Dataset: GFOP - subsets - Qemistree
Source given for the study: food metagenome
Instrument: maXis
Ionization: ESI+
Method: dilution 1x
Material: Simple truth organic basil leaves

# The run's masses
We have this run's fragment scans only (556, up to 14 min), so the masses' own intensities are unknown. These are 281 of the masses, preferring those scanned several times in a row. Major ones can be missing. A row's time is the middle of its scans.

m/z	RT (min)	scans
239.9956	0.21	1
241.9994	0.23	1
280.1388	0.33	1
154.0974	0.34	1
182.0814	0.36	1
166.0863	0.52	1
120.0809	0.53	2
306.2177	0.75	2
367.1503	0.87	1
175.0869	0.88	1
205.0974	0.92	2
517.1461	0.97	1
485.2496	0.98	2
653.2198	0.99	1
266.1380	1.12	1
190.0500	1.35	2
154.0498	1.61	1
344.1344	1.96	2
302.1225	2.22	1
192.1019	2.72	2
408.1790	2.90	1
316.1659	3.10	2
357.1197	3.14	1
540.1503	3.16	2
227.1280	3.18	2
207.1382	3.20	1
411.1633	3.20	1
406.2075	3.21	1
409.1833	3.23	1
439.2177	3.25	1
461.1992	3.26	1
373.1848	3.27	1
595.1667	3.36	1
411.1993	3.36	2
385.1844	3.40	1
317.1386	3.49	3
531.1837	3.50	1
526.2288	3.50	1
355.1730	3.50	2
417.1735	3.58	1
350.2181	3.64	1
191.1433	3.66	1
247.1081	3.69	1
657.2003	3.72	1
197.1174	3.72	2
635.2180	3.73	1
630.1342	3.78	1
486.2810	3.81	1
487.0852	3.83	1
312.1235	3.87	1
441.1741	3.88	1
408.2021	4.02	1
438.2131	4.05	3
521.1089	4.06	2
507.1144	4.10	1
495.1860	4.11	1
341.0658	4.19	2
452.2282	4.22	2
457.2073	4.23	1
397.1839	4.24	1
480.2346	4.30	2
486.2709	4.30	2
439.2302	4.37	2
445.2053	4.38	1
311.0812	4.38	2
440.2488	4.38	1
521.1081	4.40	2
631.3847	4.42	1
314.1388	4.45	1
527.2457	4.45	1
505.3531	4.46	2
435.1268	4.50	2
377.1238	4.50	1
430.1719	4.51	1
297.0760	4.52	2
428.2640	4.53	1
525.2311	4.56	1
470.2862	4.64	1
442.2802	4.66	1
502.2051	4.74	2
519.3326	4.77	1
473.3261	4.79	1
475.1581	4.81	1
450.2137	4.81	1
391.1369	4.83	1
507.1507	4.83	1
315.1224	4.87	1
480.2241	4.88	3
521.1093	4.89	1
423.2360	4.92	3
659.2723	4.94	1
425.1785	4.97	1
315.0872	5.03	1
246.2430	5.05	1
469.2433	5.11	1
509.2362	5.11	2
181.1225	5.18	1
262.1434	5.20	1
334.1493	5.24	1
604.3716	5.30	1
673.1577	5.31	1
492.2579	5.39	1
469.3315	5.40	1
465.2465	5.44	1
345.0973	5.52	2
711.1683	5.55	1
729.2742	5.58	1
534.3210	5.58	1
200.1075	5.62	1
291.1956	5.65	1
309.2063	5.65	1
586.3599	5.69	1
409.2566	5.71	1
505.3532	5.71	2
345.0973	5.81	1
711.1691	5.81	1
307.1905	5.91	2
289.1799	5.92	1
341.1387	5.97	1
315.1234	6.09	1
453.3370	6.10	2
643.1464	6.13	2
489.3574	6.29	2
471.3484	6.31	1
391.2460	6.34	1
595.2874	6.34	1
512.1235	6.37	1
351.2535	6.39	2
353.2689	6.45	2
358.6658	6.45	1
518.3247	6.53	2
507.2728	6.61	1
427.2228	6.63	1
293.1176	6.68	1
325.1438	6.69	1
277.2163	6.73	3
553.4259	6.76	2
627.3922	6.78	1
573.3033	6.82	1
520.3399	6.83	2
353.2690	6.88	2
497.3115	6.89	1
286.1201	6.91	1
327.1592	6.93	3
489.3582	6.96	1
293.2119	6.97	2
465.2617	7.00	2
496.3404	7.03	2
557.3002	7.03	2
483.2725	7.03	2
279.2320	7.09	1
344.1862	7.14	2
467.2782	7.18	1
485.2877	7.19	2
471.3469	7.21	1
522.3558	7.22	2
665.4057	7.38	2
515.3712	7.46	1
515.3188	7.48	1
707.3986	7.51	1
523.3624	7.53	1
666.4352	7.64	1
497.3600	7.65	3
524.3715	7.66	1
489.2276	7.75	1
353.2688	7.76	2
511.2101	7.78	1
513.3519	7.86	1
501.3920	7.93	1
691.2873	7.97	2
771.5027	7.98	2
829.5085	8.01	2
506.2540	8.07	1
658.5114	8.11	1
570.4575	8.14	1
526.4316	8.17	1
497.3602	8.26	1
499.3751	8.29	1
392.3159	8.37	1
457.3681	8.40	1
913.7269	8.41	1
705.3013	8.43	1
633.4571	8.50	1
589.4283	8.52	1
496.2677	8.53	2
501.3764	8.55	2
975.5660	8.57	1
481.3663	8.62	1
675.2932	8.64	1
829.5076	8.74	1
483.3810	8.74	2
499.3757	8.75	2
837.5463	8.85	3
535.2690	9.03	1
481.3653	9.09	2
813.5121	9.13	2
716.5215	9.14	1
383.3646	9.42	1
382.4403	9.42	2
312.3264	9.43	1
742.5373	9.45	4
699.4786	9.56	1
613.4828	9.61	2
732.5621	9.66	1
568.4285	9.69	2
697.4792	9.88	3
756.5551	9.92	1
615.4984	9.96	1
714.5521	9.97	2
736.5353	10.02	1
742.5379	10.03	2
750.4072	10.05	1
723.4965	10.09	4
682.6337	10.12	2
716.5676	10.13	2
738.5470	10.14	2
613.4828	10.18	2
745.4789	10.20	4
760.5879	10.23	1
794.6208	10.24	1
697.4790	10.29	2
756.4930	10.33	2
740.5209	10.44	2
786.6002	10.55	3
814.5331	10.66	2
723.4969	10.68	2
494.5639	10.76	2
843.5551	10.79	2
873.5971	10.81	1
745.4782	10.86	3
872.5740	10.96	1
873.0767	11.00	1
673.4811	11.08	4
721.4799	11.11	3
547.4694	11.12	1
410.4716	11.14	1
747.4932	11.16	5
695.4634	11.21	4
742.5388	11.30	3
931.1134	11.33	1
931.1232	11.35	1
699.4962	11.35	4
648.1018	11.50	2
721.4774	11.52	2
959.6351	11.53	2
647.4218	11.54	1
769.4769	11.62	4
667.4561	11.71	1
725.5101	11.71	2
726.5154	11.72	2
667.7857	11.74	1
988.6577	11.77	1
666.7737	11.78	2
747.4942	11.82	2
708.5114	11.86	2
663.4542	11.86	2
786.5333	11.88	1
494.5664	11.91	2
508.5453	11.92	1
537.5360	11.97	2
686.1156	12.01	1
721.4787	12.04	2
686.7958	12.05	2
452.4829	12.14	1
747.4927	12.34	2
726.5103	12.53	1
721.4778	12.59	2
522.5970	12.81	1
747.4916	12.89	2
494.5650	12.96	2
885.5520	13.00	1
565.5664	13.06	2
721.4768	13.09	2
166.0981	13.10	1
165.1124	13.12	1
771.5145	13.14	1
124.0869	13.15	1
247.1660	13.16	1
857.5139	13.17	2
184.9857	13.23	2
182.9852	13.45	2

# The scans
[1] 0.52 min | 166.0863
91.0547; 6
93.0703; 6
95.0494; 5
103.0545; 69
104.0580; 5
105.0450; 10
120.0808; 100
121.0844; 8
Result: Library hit: Phenylalanine; C9H11NO2; [M+H]+; NC(Cc1ccccc1)C(=O)O. Class: Organic acids and derivatives > Carboxylic acids and derivatives.
Peak assignments:
- 91.0547 C7H7+ benzyl/tropylium
- 93.0703 C7H9+ (piece *Cc1ccccc1)
- 95.0494 C6H7O+ loss of C3H5NO
- 103.0545 C8H7+ loss of CH5NO2
- 120.0808 C8H10N+ phenylalanine immonium

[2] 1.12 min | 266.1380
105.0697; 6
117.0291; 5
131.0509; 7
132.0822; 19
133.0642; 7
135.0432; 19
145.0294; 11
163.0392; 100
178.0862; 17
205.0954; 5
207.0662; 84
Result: [M]+ of C14H20NO4; best candidate, uncertain: Caffeoylcholine, C[N+](C)(C)CCOC(=O)C=Cc1ccc(O)c(O)c1. (p = 0.67). Class: Cinnamic acids and derivatives.
Peak assignments:
- 105.0697 C8H9+
- 133.0642 C9H9O+
- 135.0432 C8H7O2+
- 145.0294 C9H5O2+
- 163.0392 C9H7O3+
- 178.0862 C10H12NO2+ loss of C4H8O2
- 207.0662 C11H11O4+ loss of C3H9N
Candidates for C14H20NO4 [M]+, with the chance of each:
- Caffeoylcholine, C[N+](C)(C)CCOC(=O)C=Cc1ccc(O)c(O)c1 (0.67)
- not listed (0.33)

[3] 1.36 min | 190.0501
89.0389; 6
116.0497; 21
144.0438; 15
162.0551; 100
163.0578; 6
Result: Putatively Kynurenic acid (C10H7NO3, [M+H]+): O=c1cc(C(=O)O)[nH]c2ccccc12. Compound class: Quinolines and derivatives.
Peak assignments:
- 89.0389 C7H5+
- 116.0497 C8H6N+ loss of C2H2O3
- 144.0438 C9H6NO+ loss of CH2O2
- 162.0551 C9H8NO2+ loss of CO

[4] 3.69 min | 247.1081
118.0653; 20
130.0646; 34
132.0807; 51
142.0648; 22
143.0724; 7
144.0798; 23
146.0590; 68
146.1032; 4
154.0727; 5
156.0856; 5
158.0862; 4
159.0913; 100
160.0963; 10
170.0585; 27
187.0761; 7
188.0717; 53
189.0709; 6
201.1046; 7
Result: [M+H]+ of C13H14N2O3, probably N-Acetyltryptophan, CC(=O)NC(Cc1c[nH]c2ccccc12)C(=O)O. (p = 0.84). Class: Carboxylic acids and derivatives.
Peak assignments:
- 118.0653 C8H8N+ (piece *c1c[nH]c2ccccc12)
- 130.0646 C9H8N+ indolylmethyl (quinolinium)
- 132.0807 C9H10N+ (piece *Cc1c[nH]c2ccccc12)
- 142.0648 C10H8N+
- 159.0913 C10H11N2+ tryptophan immonium
- 187.0761 C12H11O2+ loss of CH4N2O
- 188.0717 C11H10NO2+ (piece *C(Cc1c[nH]c2ccccc12)C(=O)O)
Candidates for C13H14N2O3 [M+H]+, with the chance of each:
- N-Acetyltryptophan, CC(=O)NC(Cc1c[nH]c2ccccc12)C(=O)O (0.84)
- not listed (0.16)

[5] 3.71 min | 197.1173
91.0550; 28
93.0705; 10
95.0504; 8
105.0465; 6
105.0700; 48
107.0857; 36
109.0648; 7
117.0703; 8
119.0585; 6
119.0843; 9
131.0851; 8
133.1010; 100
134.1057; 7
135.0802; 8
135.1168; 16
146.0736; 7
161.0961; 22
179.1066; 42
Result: Level 2: Loliolide | C11H16O3 | [M+H]+ | CC1(C)CC(O)CC2(C)OC(=O)C=C12. Compound class: Organoheterocyclic compounds / Benzofurans.
Peak assignments:
- 91.0550 C7H7+
- 93.0705 C7H9+
- 105.0700 C8H9+ loss of C3H8O3
- 107.0857 C8H11+ loss of C3H6O3
- 109.0648 C7H9O+ loss of C4H8O2
- 117.0703 C9H9+
- 131.0851 C10H11+
- 133.1010 C10H13+ loss of CH2O2 + H2O
- 135.0802 C9H11O+ loss of C2H6O2
- 135.1168 C10H15+ loss of CH2O3
- 161.0961 C11H13O+ loss of 2 H2O
- 179.1066 C11H15O2+ loss of H2O

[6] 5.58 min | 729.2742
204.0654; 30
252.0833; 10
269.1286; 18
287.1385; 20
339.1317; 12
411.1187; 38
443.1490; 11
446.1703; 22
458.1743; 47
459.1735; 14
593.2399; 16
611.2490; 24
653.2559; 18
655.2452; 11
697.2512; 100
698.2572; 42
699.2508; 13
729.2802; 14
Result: [M+H]+ of C38H40N4O11, probably Sao-PxB, C=CC1=C(C)C(=Cc2[nH]c(C3c4[nH]c(Cc5[nH]c(C=O)c(C)c5CCOC(=O)CC(=O)O)c(C)c4C(=O)C3C(=O)OC)c(CCC(=O)O)c2C)NC1=O. (p = 0.75). Class: Tetrapyrroles and derivatives.
Peak assignments:
- 204.0654 C11H10NO3+
- 252.0833 C7H14N3O7+
- 269.1286 C16H17N2O2+
- 287.1385 C16H19N2O3+ (piece *c1[nH]c(C=C2NC(=O)C(C=C)=C2C)c(C)c1CCC(=O)O)
- 339.1317 C16H21NO7+•
- 411.1187 C21H19N2O7+
- 443.1490 C27H23O6+
- 446.1703 C25H24N3O5+
- 697.2512 C37H37N4O10+ loss of CH4O
- 729.2802 C38H41N4O11+ (precursor)
Candidates for C38H40N4O11 [M+H]+, with the chance of each:
- Sao-PxB, C=CC1=C(C)C(=Cc2[nH]c(C3c4[nH]c(Cc5[nH]c(C=O)c(C)c5CCOC(=O)CC(=O)O)c(C)c4C(=O)C3C(=O)OC)c(CCC(=O)O)c2C)NC1=O (0.75)
- not listed (0.25)

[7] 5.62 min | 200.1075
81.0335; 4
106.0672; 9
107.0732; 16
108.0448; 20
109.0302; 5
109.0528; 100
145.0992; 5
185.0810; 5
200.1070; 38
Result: Tentatively 3-(4-methylanilino)phenol, Cc1ccc(Nc2cccc(O)c2)cc1 or a related isomer (C13H13NO, [M+H]+). (p = 0.50). Class: Benzene and substituted derivatives.
Peak assignments:
- 81.0335 C5H5O+
- 107.0732 C7H9N+•
- 108.0448 C6H6NO+ loss of C7H8
- 109.0528 C6H7NO+•
- 200.1070 C13H14NO+ (precursor)

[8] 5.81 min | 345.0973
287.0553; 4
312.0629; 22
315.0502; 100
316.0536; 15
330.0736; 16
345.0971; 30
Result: Nevadensin, C18H16O7, [M+H]+, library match (level 2). SMILES O(C)c1c(O)c(OC)c(O)c2c(=O)cc(-c3ccc(OC)cc3)oc12. Belongs to Phenylpropanoids and polyketides > Flavonoids.
Peak assignments:
- 287.0553 C15H11O6+ loss of C3H6O
- 312.0629 C17H12O6+•
- 315.0502 C16H11O7+ loss of C2H6
- 330.0736 C17H14O7+•
- 345.0971 C18H17O7+ (precursor)

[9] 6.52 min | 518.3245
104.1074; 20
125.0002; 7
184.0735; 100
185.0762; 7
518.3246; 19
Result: Fragments are those of a lysophosphatidylcholine. Mass fits LPC 18:3, C26H48NO7P, as [M+H]+.
Peak assignments:
- 104.1074 C5H14NO+
- 125.0002 C2H6O4P+
- 184.0735 C5H15NO4P+
- 518.3246 C26H49NO7P+ (precursor)

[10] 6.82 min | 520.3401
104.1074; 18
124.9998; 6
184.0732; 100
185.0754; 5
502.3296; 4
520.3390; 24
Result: Level 3: LPC 18:2 | C26H50NO7P | [M+H]+.
Peak assignments:
- 104.1074 C5H14NO+
- 124.9998 C2H6O4P+
- 184.0732 C5H15NO4P+
- 502.3296 C26H49NO6P+ loss of H2O
- 520.3390 C26H51NO7P+ (precursor)

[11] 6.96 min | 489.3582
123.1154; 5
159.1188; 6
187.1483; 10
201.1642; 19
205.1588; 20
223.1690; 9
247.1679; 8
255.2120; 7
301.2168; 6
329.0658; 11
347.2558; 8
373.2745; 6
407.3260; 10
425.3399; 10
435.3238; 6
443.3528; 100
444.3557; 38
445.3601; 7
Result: Tentatively Asiatic Acid, CC1CCC2(C(=O)O)CCC3(C)C(=CCC4C5(C)CC(O)C(O)C(C)(CO)C5CCC43C)C2C1C or a related isomer (C30H48O5, [M+H]+). (p = 0.58). Class: Prenol lipids.
Peak assignments:
- 187.1483 C14H19+
- 201.1642 C15H21+
- 205.1588 C14H21O+
- 223.1690 C14H23O2+
- 255.2120 C19H27+
- 301.2168 C20H29O2+
- 373.2745 C24H37O3+
- 443.3528 C29H47O3+ loss of CH2O2
Candidates for C30H48O5 [M+H]+, with the chance of each:
- Asiatic Acid, CC1CCC2(C(=O)O)CCC3(C)C(=CCC4C5(C)CC(O)C(O)C(C)(CO)C5CCC43C)C2C1C (0.27)
- bayogenin, CC1(C)CCC2(C(=O)O)CCC3(C)C(=CCC4C5(C)CC(O)C(O)C(C)(CO)C5CCC43C)C2C1 (0.22)
- euscaphic acid, CC1CCC2(C(=O)O)CCC3(C)C(=CCC4C5(C)CC(O)C(O)C(C)(C)C5CCC43C)C2C1(C)O (0.17)
- CC1C(O)CC2(C(=O)O)CCC3(C)C(=CCC4C5(C)CC(O)C(O)C(C)(C)C5CCC43C)C2C1C (0.04)
- not listed (0.30)

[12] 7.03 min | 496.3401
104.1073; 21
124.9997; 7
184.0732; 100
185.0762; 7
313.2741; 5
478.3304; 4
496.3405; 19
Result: Fragments are those of a lysophosphatidylcholine. Mass fits LPC 16:0, C24H50NO7P, as [M+H]+.
Peak assignments:
- 104.1073 C5H14NO+
- 124.9997 C2H6O4P+
- 184.0732 C5H15NO4P+
- 313.2741 C19H37O3+
- 478.3304 C24H49NO6P+ loss of H2O
- 496.3405 C24H51NO7P+ (precursor)

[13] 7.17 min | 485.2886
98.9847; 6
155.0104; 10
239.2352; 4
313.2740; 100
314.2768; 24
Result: [M+H]+ of LPG 16:0, C22H45O9P; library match, given at the level the spectrum supports. Class: lysophosphatidylglycerol.
Peak assignments:
- 155.0104 C3H8O5P+
- 313.2740 C19H37O3+

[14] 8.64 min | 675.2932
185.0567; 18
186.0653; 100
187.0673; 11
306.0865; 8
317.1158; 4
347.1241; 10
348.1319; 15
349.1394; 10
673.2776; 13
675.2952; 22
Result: [M+Na]+ of C40H44O8; best candidate, uncertain: C=CCc1ccc(OCC(Oc2ccc(CC=C)cc2OC)C(Oc2ccc(CC=C)cc2OC)c2ccc(O)c(OC)c2)c(OC)c1. (p = 0.53).
Peak assignments:
- 185.0567 C10H10NaO2+
- 186.0653 C10H11NaO2+•
- 317.1158 C19H18NaO3+
- 675.2952 C40H44NaO8+ (precursor)
Candidates for C40H44O8 [M+Na]+, with the chance of each:
- C=CCc1ccc(OCC(Oc2ccc(CC=C)cc2OC)C(Oc2ccc(CC=C)cc2OC)c2ccc(O)c(OC)c2)c(OC)c1 (0.53)
- CC=Cc1ccc(OC(C)C(Oc2ccc(C3Oc4c(OC)cc(C=CC)cc4C3C)cc2OC)c2ccc(O)c(OC)c2)c(OC)c1 (in silico) (0.03)
- not listed (0.44)

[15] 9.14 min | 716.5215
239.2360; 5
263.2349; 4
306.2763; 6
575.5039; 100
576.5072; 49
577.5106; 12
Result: Lipid: PE 34:2 (C39H74NO8P, [M+H]+). Only the total of carbons and double bonds is known.
Peak assignments:
- 575.5039 C37H67O4+

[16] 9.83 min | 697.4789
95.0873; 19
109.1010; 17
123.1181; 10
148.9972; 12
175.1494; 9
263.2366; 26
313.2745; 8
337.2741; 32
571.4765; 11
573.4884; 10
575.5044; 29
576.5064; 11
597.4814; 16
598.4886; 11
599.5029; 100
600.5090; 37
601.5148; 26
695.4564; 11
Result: Tentatively the lipid PA 36:4 (C39H69O8P, [M+H]+). (p = 0.62).
Peak assignments:
- 109.1010 C8H13+
- 263.2366 C18H31O+
- 313.2745 C19H37O3+
- 337.2741 C21H37O3+
- 573.4884 C37H65O4+
- 575.5044 C37H67O4+
- 599.5029 C39H67O4+ loss of H3PO4

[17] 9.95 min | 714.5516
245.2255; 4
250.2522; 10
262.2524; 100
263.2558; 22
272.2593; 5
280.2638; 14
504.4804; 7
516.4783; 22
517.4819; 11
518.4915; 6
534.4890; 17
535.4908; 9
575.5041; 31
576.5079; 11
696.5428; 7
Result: Tentatively the lipid HexCer 34:2;O3 (C40H75NO9, [M+H]+). (p = 0.54).
Peak assignments:
- 250.2522 C17H32N+
- 262.2524 C18H32N+
- 272.2593 C16H34NO2+
- 280.2638 C18H34NO+
- 516.4783 C34H62NO2+
- 534.4890 C34H64NO3+
- 575.5041 C37H67O4+
- 696.5428 C40H74NO8+ loss of H2O

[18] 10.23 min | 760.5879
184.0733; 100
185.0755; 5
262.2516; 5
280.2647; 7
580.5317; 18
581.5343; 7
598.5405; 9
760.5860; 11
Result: Fragments are those of a phosphatidylcholine. Mass fits PC 34:1, C42H82NO8P, as [M+H]+.
Peak assignments:
- 184.0733 C5H15NO4P+
- 280.2647 C18H34NO+
- 580.5317 C36H70NO4+
- 598.5405 C36H72NO5+
- 760.5860 C42H83NO8P+ (precursor)

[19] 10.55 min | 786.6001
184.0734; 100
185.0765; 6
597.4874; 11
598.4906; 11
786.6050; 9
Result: Fragments are those of a phosphatidylcholine. Mass fits PC 36:2, C44H84NO8P, as [M+H]+.
Peak assignments:
- 184.0734 C5H15NO4P+
- 597.4874 C32H70O7P+
- 786.6050 C44H85NO8P+ (precursor)

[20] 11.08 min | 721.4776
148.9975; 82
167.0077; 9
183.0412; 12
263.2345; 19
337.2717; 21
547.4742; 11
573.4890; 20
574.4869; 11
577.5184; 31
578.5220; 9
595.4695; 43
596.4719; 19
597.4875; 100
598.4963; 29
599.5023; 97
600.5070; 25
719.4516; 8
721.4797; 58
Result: CCC=CCC=CCC=CCCCCCCCC(=O)OC(COC(=O)CCCCCCCCCCCCCCC)COP(=O)(O)OCC or a close isomer (C39H71O8P, [M+Na]+). (p = 0.91). Class: Glycerophospholipids.
Peak assignments:
- 148.9975 C2H7NaO4P+
- 167.0077 C2H9NaO5P+
- 263.2345 C16H32NaO+
- 337.2717 C19H38NaO3+
- 547.4742 C35H63O4+
- 573.4890 C37H65O4+
- 597.4875 C37H66NaO4+
- 599.5023 C37H68NaO4+
- 721.4797 C39H71NaO8P+ (precursor)
Candidates for C39H71O8P [M+Na]+, with the chance of each:
- CCC=CCC=CCC=CCCCCCCCC(=O)OC(COC(=O)CCCCCCCCCCCCCCC)COP(=O)(O)OCC (0.28)
- CCCC=CCC=CCCCCCCCC(=O)OC(COC(=O)CCCCCCCC=CCCCCCCCC)COP(=O)(O)OCC (0.04)
- CCC=CCC=CCC=CCCCCCCCCCC(=O)OC(COC(=O)CCCCCCCCCCCCC)COP(=O)(O)OCC (0.03)
- not listed (0.65)

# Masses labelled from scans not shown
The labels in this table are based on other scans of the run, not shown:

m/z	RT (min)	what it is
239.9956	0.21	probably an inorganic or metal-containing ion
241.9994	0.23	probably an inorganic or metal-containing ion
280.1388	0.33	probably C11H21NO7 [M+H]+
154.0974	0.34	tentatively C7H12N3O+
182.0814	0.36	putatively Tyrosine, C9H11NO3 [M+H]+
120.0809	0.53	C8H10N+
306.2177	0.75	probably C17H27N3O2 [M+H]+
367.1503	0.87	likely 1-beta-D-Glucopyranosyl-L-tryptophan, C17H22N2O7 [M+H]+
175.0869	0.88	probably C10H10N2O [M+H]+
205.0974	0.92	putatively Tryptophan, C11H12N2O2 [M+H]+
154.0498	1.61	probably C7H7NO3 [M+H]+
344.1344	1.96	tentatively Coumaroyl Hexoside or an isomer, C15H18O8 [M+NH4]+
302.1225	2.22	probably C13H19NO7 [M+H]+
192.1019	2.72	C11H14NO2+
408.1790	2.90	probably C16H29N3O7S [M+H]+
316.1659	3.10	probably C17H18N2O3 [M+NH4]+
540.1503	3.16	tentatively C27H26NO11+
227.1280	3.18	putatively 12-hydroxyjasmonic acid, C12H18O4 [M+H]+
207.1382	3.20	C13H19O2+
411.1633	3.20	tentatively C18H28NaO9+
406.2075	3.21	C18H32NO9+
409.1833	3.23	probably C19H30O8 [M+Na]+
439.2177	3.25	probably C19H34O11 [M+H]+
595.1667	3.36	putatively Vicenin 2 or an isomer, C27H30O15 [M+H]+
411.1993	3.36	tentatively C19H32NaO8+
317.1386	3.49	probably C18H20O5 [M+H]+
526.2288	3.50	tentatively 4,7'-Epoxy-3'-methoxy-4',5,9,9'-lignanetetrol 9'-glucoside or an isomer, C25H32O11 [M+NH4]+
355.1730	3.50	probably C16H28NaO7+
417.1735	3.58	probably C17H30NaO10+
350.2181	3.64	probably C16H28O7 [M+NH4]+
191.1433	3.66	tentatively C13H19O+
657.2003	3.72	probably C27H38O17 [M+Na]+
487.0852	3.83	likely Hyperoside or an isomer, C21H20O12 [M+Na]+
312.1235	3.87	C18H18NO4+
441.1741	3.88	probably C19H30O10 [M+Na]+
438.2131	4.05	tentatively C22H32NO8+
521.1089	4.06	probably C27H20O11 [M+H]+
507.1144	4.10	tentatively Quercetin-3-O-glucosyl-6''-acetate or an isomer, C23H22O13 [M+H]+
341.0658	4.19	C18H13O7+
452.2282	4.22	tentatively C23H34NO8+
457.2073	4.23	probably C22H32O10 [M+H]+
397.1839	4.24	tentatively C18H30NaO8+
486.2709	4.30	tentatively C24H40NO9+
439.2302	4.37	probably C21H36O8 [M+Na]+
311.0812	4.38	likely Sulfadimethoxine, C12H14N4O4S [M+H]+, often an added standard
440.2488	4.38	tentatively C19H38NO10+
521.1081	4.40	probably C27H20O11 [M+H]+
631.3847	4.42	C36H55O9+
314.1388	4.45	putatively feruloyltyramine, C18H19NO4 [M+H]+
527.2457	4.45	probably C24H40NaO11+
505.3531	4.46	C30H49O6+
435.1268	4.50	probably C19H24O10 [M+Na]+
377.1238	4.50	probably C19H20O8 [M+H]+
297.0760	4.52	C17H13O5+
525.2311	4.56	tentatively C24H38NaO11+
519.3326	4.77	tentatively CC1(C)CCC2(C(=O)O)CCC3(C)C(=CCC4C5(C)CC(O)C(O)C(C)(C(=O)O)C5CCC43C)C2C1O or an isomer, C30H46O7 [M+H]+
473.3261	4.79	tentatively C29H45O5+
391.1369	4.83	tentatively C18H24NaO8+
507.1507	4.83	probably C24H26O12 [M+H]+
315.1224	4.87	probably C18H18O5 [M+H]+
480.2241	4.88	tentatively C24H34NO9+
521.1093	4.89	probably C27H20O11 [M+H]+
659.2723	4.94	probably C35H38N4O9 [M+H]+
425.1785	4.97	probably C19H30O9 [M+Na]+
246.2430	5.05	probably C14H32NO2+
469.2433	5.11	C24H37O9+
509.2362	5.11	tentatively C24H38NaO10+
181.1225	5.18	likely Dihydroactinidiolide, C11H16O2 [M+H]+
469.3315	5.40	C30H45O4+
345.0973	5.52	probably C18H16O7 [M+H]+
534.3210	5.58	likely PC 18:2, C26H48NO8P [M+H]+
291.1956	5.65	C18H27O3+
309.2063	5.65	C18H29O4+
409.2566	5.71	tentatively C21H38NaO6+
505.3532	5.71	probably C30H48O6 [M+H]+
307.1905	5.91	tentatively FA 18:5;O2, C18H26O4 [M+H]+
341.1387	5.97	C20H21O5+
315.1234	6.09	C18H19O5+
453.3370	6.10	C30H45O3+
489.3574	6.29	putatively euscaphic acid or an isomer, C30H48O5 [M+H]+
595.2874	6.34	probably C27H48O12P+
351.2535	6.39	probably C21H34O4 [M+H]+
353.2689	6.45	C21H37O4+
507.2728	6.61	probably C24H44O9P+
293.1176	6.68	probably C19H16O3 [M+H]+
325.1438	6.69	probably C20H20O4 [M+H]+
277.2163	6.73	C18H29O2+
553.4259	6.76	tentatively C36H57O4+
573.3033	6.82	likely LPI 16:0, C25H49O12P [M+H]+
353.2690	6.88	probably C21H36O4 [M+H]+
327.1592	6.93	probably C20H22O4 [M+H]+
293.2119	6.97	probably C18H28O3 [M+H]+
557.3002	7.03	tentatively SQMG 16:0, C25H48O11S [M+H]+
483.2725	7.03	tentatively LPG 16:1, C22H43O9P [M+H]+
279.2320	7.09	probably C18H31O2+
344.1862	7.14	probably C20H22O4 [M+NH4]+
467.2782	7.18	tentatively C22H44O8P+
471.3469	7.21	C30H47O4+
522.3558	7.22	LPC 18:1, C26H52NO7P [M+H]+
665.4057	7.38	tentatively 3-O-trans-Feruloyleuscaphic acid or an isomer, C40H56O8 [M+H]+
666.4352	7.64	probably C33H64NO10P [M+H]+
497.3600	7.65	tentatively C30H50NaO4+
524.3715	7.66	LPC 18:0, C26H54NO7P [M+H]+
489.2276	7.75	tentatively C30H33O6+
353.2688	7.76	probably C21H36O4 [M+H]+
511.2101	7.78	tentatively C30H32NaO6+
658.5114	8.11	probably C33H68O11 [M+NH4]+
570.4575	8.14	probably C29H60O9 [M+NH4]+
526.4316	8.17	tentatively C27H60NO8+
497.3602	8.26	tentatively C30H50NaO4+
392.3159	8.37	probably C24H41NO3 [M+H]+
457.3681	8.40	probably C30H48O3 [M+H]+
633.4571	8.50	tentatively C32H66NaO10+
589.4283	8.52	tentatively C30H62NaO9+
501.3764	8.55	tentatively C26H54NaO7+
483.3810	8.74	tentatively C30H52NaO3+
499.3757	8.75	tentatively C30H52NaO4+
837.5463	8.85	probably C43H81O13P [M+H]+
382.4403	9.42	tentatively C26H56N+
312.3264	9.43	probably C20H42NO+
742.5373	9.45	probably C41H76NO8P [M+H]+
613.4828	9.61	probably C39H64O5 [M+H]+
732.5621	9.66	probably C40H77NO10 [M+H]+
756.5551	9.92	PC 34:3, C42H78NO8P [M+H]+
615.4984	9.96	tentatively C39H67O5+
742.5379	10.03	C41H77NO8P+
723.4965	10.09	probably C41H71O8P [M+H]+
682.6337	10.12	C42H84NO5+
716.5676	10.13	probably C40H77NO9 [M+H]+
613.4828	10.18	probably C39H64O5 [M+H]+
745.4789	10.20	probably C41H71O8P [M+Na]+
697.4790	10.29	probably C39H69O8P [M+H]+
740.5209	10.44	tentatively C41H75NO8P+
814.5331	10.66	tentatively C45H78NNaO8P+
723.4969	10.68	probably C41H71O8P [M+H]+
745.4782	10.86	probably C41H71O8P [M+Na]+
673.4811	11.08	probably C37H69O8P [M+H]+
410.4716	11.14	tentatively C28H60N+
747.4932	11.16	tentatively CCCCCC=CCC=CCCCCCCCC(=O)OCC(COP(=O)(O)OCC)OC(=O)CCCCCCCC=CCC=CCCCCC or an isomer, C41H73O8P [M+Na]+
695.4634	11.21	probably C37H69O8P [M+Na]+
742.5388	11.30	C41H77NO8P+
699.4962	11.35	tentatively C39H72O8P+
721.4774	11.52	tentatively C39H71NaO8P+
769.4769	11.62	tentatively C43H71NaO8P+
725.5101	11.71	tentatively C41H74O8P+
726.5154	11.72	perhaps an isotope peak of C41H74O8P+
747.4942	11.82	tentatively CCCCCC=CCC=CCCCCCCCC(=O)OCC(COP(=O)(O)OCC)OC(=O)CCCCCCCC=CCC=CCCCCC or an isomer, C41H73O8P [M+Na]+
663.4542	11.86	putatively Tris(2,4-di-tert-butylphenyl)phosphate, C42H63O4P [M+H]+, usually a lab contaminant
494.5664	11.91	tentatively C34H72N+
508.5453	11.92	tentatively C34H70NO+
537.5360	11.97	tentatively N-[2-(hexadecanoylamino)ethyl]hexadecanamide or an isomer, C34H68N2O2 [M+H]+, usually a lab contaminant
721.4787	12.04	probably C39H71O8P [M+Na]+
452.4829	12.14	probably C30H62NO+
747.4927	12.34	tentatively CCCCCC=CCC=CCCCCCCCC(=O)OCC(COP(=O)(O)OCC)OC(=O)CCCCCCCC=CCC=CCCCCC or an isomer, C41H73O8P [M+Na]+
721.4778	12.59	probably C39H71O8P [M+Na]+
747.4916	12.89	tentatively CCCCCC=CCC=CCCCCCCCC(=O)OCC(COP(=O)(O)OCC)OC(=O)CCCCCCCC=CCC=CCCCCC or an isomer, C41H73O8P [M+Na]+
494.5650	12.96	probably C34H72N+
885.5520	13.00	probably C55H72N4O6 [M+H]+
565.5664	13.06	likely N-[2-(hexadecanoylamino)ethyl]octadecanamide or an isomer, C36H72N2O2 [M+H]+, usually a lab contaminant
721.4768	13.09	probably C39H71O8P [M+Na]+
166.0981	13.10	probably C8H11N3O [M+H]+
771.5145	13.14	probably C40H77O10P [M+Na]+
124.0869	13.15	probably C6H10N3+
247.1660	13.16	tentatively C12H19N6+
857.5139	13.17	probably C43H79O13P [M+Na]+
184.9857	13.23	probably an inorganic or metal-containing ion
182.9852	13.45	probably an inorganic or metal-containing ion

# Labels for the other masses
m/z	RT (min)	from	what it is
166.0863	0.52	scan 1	putatively Phenylalanine, C9H11NO2 [M+H]+
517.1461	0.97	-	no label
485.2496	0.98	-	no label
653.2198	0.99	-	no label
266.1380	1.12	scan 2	tentatively Caffeoylcholine, C14H20NO4 [M]+
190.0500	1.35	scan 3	putatively Kynurenic acid, C10H7NO3 [M+H]+
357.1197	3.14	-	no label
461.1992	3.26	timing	probably [M+Na]+ of the molecule that gives 439.2177 (C19H34O11)
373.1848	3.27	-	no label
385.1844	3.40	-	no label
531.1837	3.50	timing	probably [M+Na]+ of the molecule that gives 526.2288 (C25H32O11)
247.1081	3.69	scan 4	likely N-Acetyltryptophan, C13H14N2O3 [M+H]+
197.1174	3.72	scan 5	putatively Loliolide, C11H16O3 [M+H]+
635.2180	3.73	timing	probably [M+H]+ of the molecule that gives 657.2003 (C27H38O17)
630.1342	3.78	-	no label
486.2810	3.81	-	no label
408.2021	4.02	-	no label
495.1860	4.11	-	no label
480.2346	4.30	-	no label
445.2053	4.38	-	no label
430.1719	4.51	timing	probably [M+NH4]+ of the molecule that gives 435.1268 (C19H24O10)
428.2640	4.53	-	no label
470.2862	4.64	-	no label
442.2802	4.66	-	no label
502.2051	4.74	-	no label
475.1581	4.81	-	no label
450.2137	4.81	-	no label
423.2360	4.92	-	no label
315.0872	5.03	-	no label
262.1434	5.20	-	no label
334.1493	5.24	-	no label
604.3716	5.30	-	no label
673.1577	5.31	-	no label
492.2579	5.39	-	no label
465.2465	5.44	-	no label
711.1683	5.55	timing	probably [2M+Na]+ of the molecule that gives 345.0973 (C18H16O7)
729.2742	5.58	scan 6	likely Sao-PxB, C38H40N4O11 [M+H]+
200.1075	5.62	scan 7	tentatively 3-(4-methylanilino)phenol or an isomer, C13H13NO [M+H]+
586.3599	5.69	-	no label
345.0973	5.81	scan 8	putatively Nevadensin, C18H16O7 [M+H]+
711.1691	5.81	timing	probably [2M+Na]+ of the molecule that gives 345.0973 (putatively Nevadensin)
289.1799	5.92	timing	probably [M+H-H2O]+ of the molecule that gives 307.1905 (tentatively FA 18:5;O2)
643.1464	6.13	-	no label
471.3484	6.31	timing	probably [M+H-H2O]+ of the molecule that gives 489.3574 (putatively euscaphic acid or an isomer)
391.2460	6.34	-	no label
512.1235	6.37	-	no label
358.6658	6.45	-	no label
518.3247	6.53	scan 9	LPC 18:3, C26H48NO7P [M+H]+
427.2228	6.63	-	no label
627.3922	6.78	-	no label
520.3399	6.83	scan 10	LPC 18:2, C26H50NO7P [M+H]+
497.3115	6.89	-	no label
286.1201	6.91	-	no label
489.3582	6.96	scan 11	tentatively Asiatic Acid or an isomer, C30H48O5 [M+H]+
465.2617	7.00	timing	probably [M+H-H2O]+ of the molecule that gives 483.2725 (tentatively LPG 16:1)
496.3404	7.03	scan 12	LPC 16:0, C24H50NO7P [M+H]+
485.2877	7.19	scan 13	putatively LPG 16:0, C22H45O9P [M+H]+
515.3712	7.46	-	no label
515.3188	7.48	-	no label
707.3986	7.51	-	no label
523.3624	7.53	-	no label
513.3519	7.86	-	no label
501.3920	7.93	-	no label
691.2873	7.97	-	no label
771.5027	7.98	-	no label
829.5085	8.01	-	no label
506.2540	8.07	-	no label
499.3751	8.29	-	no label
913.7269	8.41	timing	probably [2M+H]+ of the molecule that gives 457.3681 (C30H48O3)
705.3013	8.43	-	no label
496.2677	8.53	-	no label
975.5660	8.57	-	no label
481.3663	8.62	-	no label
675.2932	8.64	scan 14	tentatively C=CCc1ccc(OCC(Oc2ccc(CC=C)cc2OC)C(Oc2ccc(CC=C)cc2OC)c2ccc(O)c(OC)c2)c(OC)c1, C40H44O8 [M+Na]+
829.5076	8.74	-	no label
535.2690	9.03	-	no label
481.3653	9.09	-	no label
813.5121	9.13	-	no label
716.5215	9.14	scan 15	PE 34:2, C39H74NO8P [M+H]+
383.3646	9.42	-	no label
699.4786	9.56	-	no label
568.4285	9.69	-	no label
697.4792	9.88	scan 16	tentatively PA 36:4, C39H69O8P [M+H]+
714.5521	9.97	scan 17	tentatively HexCer 34:2;O3, C40H75NO9 [M+H]+
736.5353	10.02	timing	probably [M+Na]+ of the molecule that gives 714.5521 (tentatively HexCer 34:2;O3)
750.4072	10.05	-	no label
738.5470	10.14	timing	probably [M+Na]+ of the molecule that gives 716.5676 (C40H77NO9)
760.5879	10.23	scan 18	PC 34:1, C42H82NO8P [M+H]+
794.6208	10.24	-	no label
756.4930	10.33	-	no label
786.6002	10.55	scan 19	PC 36:2, C44H84NO8P [M+H]+
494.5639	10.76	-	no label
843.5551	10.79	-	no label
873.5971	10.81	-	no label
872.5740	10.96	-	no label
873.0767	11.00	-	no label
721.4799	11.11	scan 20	CCC=CCC=CCC=CCCCCCCCC(=O)OC(COC(=O)CCCCCCCCCCCCCCC)COP(=O)(O)OCC or an isomer, C39H71O8P [M+Na]+
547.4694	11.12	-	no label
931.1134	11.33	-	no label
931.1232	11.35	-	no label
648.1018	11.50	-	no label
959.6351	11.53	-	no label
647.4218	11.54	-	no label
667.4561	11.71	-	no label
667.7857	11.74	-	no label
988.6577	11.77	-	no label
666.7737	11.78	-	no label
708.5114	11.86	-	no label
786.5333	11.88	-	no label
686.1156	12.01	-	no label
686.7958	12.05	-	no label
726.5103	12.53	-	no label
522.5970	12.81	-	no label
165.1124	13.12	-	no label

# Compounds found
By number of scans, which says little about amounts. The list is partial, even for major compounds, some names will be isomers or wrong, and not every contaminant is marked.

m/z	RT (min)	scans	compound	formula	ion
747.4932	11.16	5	tentatively CCCCCC=CCC=CCCCCCCCC(=O)OCC(COP(=O)(O)OCC)OC(=O)CCCCCCCC=CCC=CCCCCC or an isomer	C41H73O8P	[M+Na]+
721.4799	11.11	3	CCC=CCC=CCC=CCCCCCCCC(=O)OC(COC(=O)CCCCCCCCCCCCCCC)COP(=O)(O)OCC or an isomer	C39H71O8P	[M+Na]+
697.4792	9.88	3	tentatively PA 36:4	C39H69O8P	[M+H]+
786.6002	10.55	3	PC 36:2	C44H84NO8P	[M+H]+
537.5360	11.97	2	tentatively N-[2-(hexadecanoylamino)ethyl]hexadecanamide or an isomer, usually a lab contaminant	C34H68N2O2	[M+H]+
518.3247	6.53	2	LPC 18:3	C26H48NO7P	[M+H]+
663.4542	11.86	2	putatively Tris(2,4-di-tert-butylphenyl)phosphate, usually a lab contaminant	C42H63O4P	[M+H]+
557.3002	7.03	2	tentatively SQMG 16:0	C25H48O11S	[M+H]+
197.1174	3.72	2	putatively Loliolide	C11H16O3	[M+H]+
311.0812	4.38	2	likely Sulfadimethoxine, often an added standard	C12H14N4O4S	[M+H]+
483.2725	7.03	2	tentatively LPG 16:1	C22H43O9P	[M+H]+
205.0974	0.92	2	putatively Tryptophan	C11H12N2O2	[M+H]+
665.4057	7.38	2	tentatively 3-O-trans-Feruloyleuscaphic acid or an isomer	C40H56O8	[M+H]+
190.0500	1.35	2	putatively Kynurenic acid	C10H7NO3	[M+H]+
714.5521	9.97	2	tentatively HexCer 34:2;O3	C40H75NO9	[M+H]+
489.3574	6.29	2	putatively euscaphic acid or an isomer	C30H48O5	[M+H]+
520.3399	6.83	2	LPC 18:2	C26H50NO7P	[M+H]+
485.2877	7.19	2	putatively LPG 16:0	C22H45O9P	[M+H]+
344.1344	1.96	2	tentatively Coumaroyl Hexoside or an isomer	C15H18O8	[M+NH4]+
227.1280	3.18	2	putatively 12-hydroxyjasmonic acid	C12H18O4	[M+H]+
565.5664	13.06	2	likely N-[2-(hexadecanoylamino)ethyl]octadecanamide or an isomer, usually a lab contaminant	C36H72N2O2	[M+H]+
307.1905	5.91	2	tentatively FA 18:5;O2	C18H26O4	[M+H]+
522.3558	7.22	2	LPC 18:1	C26H52NO7P	[M+H]+
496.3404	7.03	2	LPC 16:0	C24H50NO7P	[M+H]+
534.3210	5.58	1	likely PC 18:2	C26H48NO8P	[M+H]+
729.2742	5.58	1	likely Sao-PxB	C38H40N4O11	[M+H]+
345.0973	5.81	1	putatively Nevadensin	C18H16O7	[M+H]+
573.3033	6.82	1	likely LPI 16:0	C25H49O12P	[M+H]+
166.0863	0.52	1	putatively Phenylalanine	C9H11NO2	[M+H]+
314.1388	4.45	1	putatively feruloyltyramine	C18H19NO4	[M+H]+
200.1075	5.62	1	tentatively 3-(4-methylanilino)phenol or an isomer	C13H13NO	[M+H]+
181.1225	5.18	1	likely Dihydroactinidiolide	C11H16O2	[M+H]+
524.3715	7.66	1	LPC 18:0	C26H54NO7P	[M+H]+
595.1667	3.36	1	putatively Vicenin 2 or an isomer	C27H30O15	[M+H]+
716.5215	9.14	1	PE 34:2	C39H74NO8P	[M+H]+
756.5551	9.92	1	PC 34:3	C42H78NO8P	[M+H]+
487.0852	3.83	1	likely Hyperoside or an isomer	C21H20O12	[M+Na]+
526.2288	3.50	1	tentatively 4,7'-Epoxy-3'-methoxy-4',5,9,9'-lignanetetrol 9'-glucoside or an isomer	C25H32O11	[M+NH4]+
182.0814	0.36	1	putatively Tyrosine	C9H11NO3	[M+H]+
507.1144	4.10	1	tentatively Quercetin-3-O-glucosyl-6''-acetate or an isomer	C23H22O13	[M+H]+
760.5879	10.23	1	PC 34:1	C42H82NO8P	[M+H]+
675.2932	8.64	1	tentatively C=CCc1ccc(OCC(Oc2ccc(CC=C)cc2OC)C(Oc2ccc(CC=C)cc2OC)c2ccc(O)c(OC)c2)c(OC)c1	C40H44O8	[M+Na]+
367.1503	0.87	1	likely 1-beta-D-Glucopyranosyl-L-tryptophan	C17H22N2O7	[M+H]+
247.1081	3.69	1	likely N-Acetyltryptophan	C13H14N2O3	[M+H]+
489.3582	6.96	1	tentatively Asiatic Acid or an isomer	C30H48O5	[M+H]+
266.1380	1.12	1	tentatively Caffeoylcholine	C14H20NO4	[M]+
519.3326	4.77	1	tentatively CC1(C)CCC2(C(=O)O)CCC3(C)C(=CCC4C5(C)CC(O)C(O)C(C)(C(=O)O)C5CCC43C)C2C1O or an isomer	C30H46O7	[M+H]+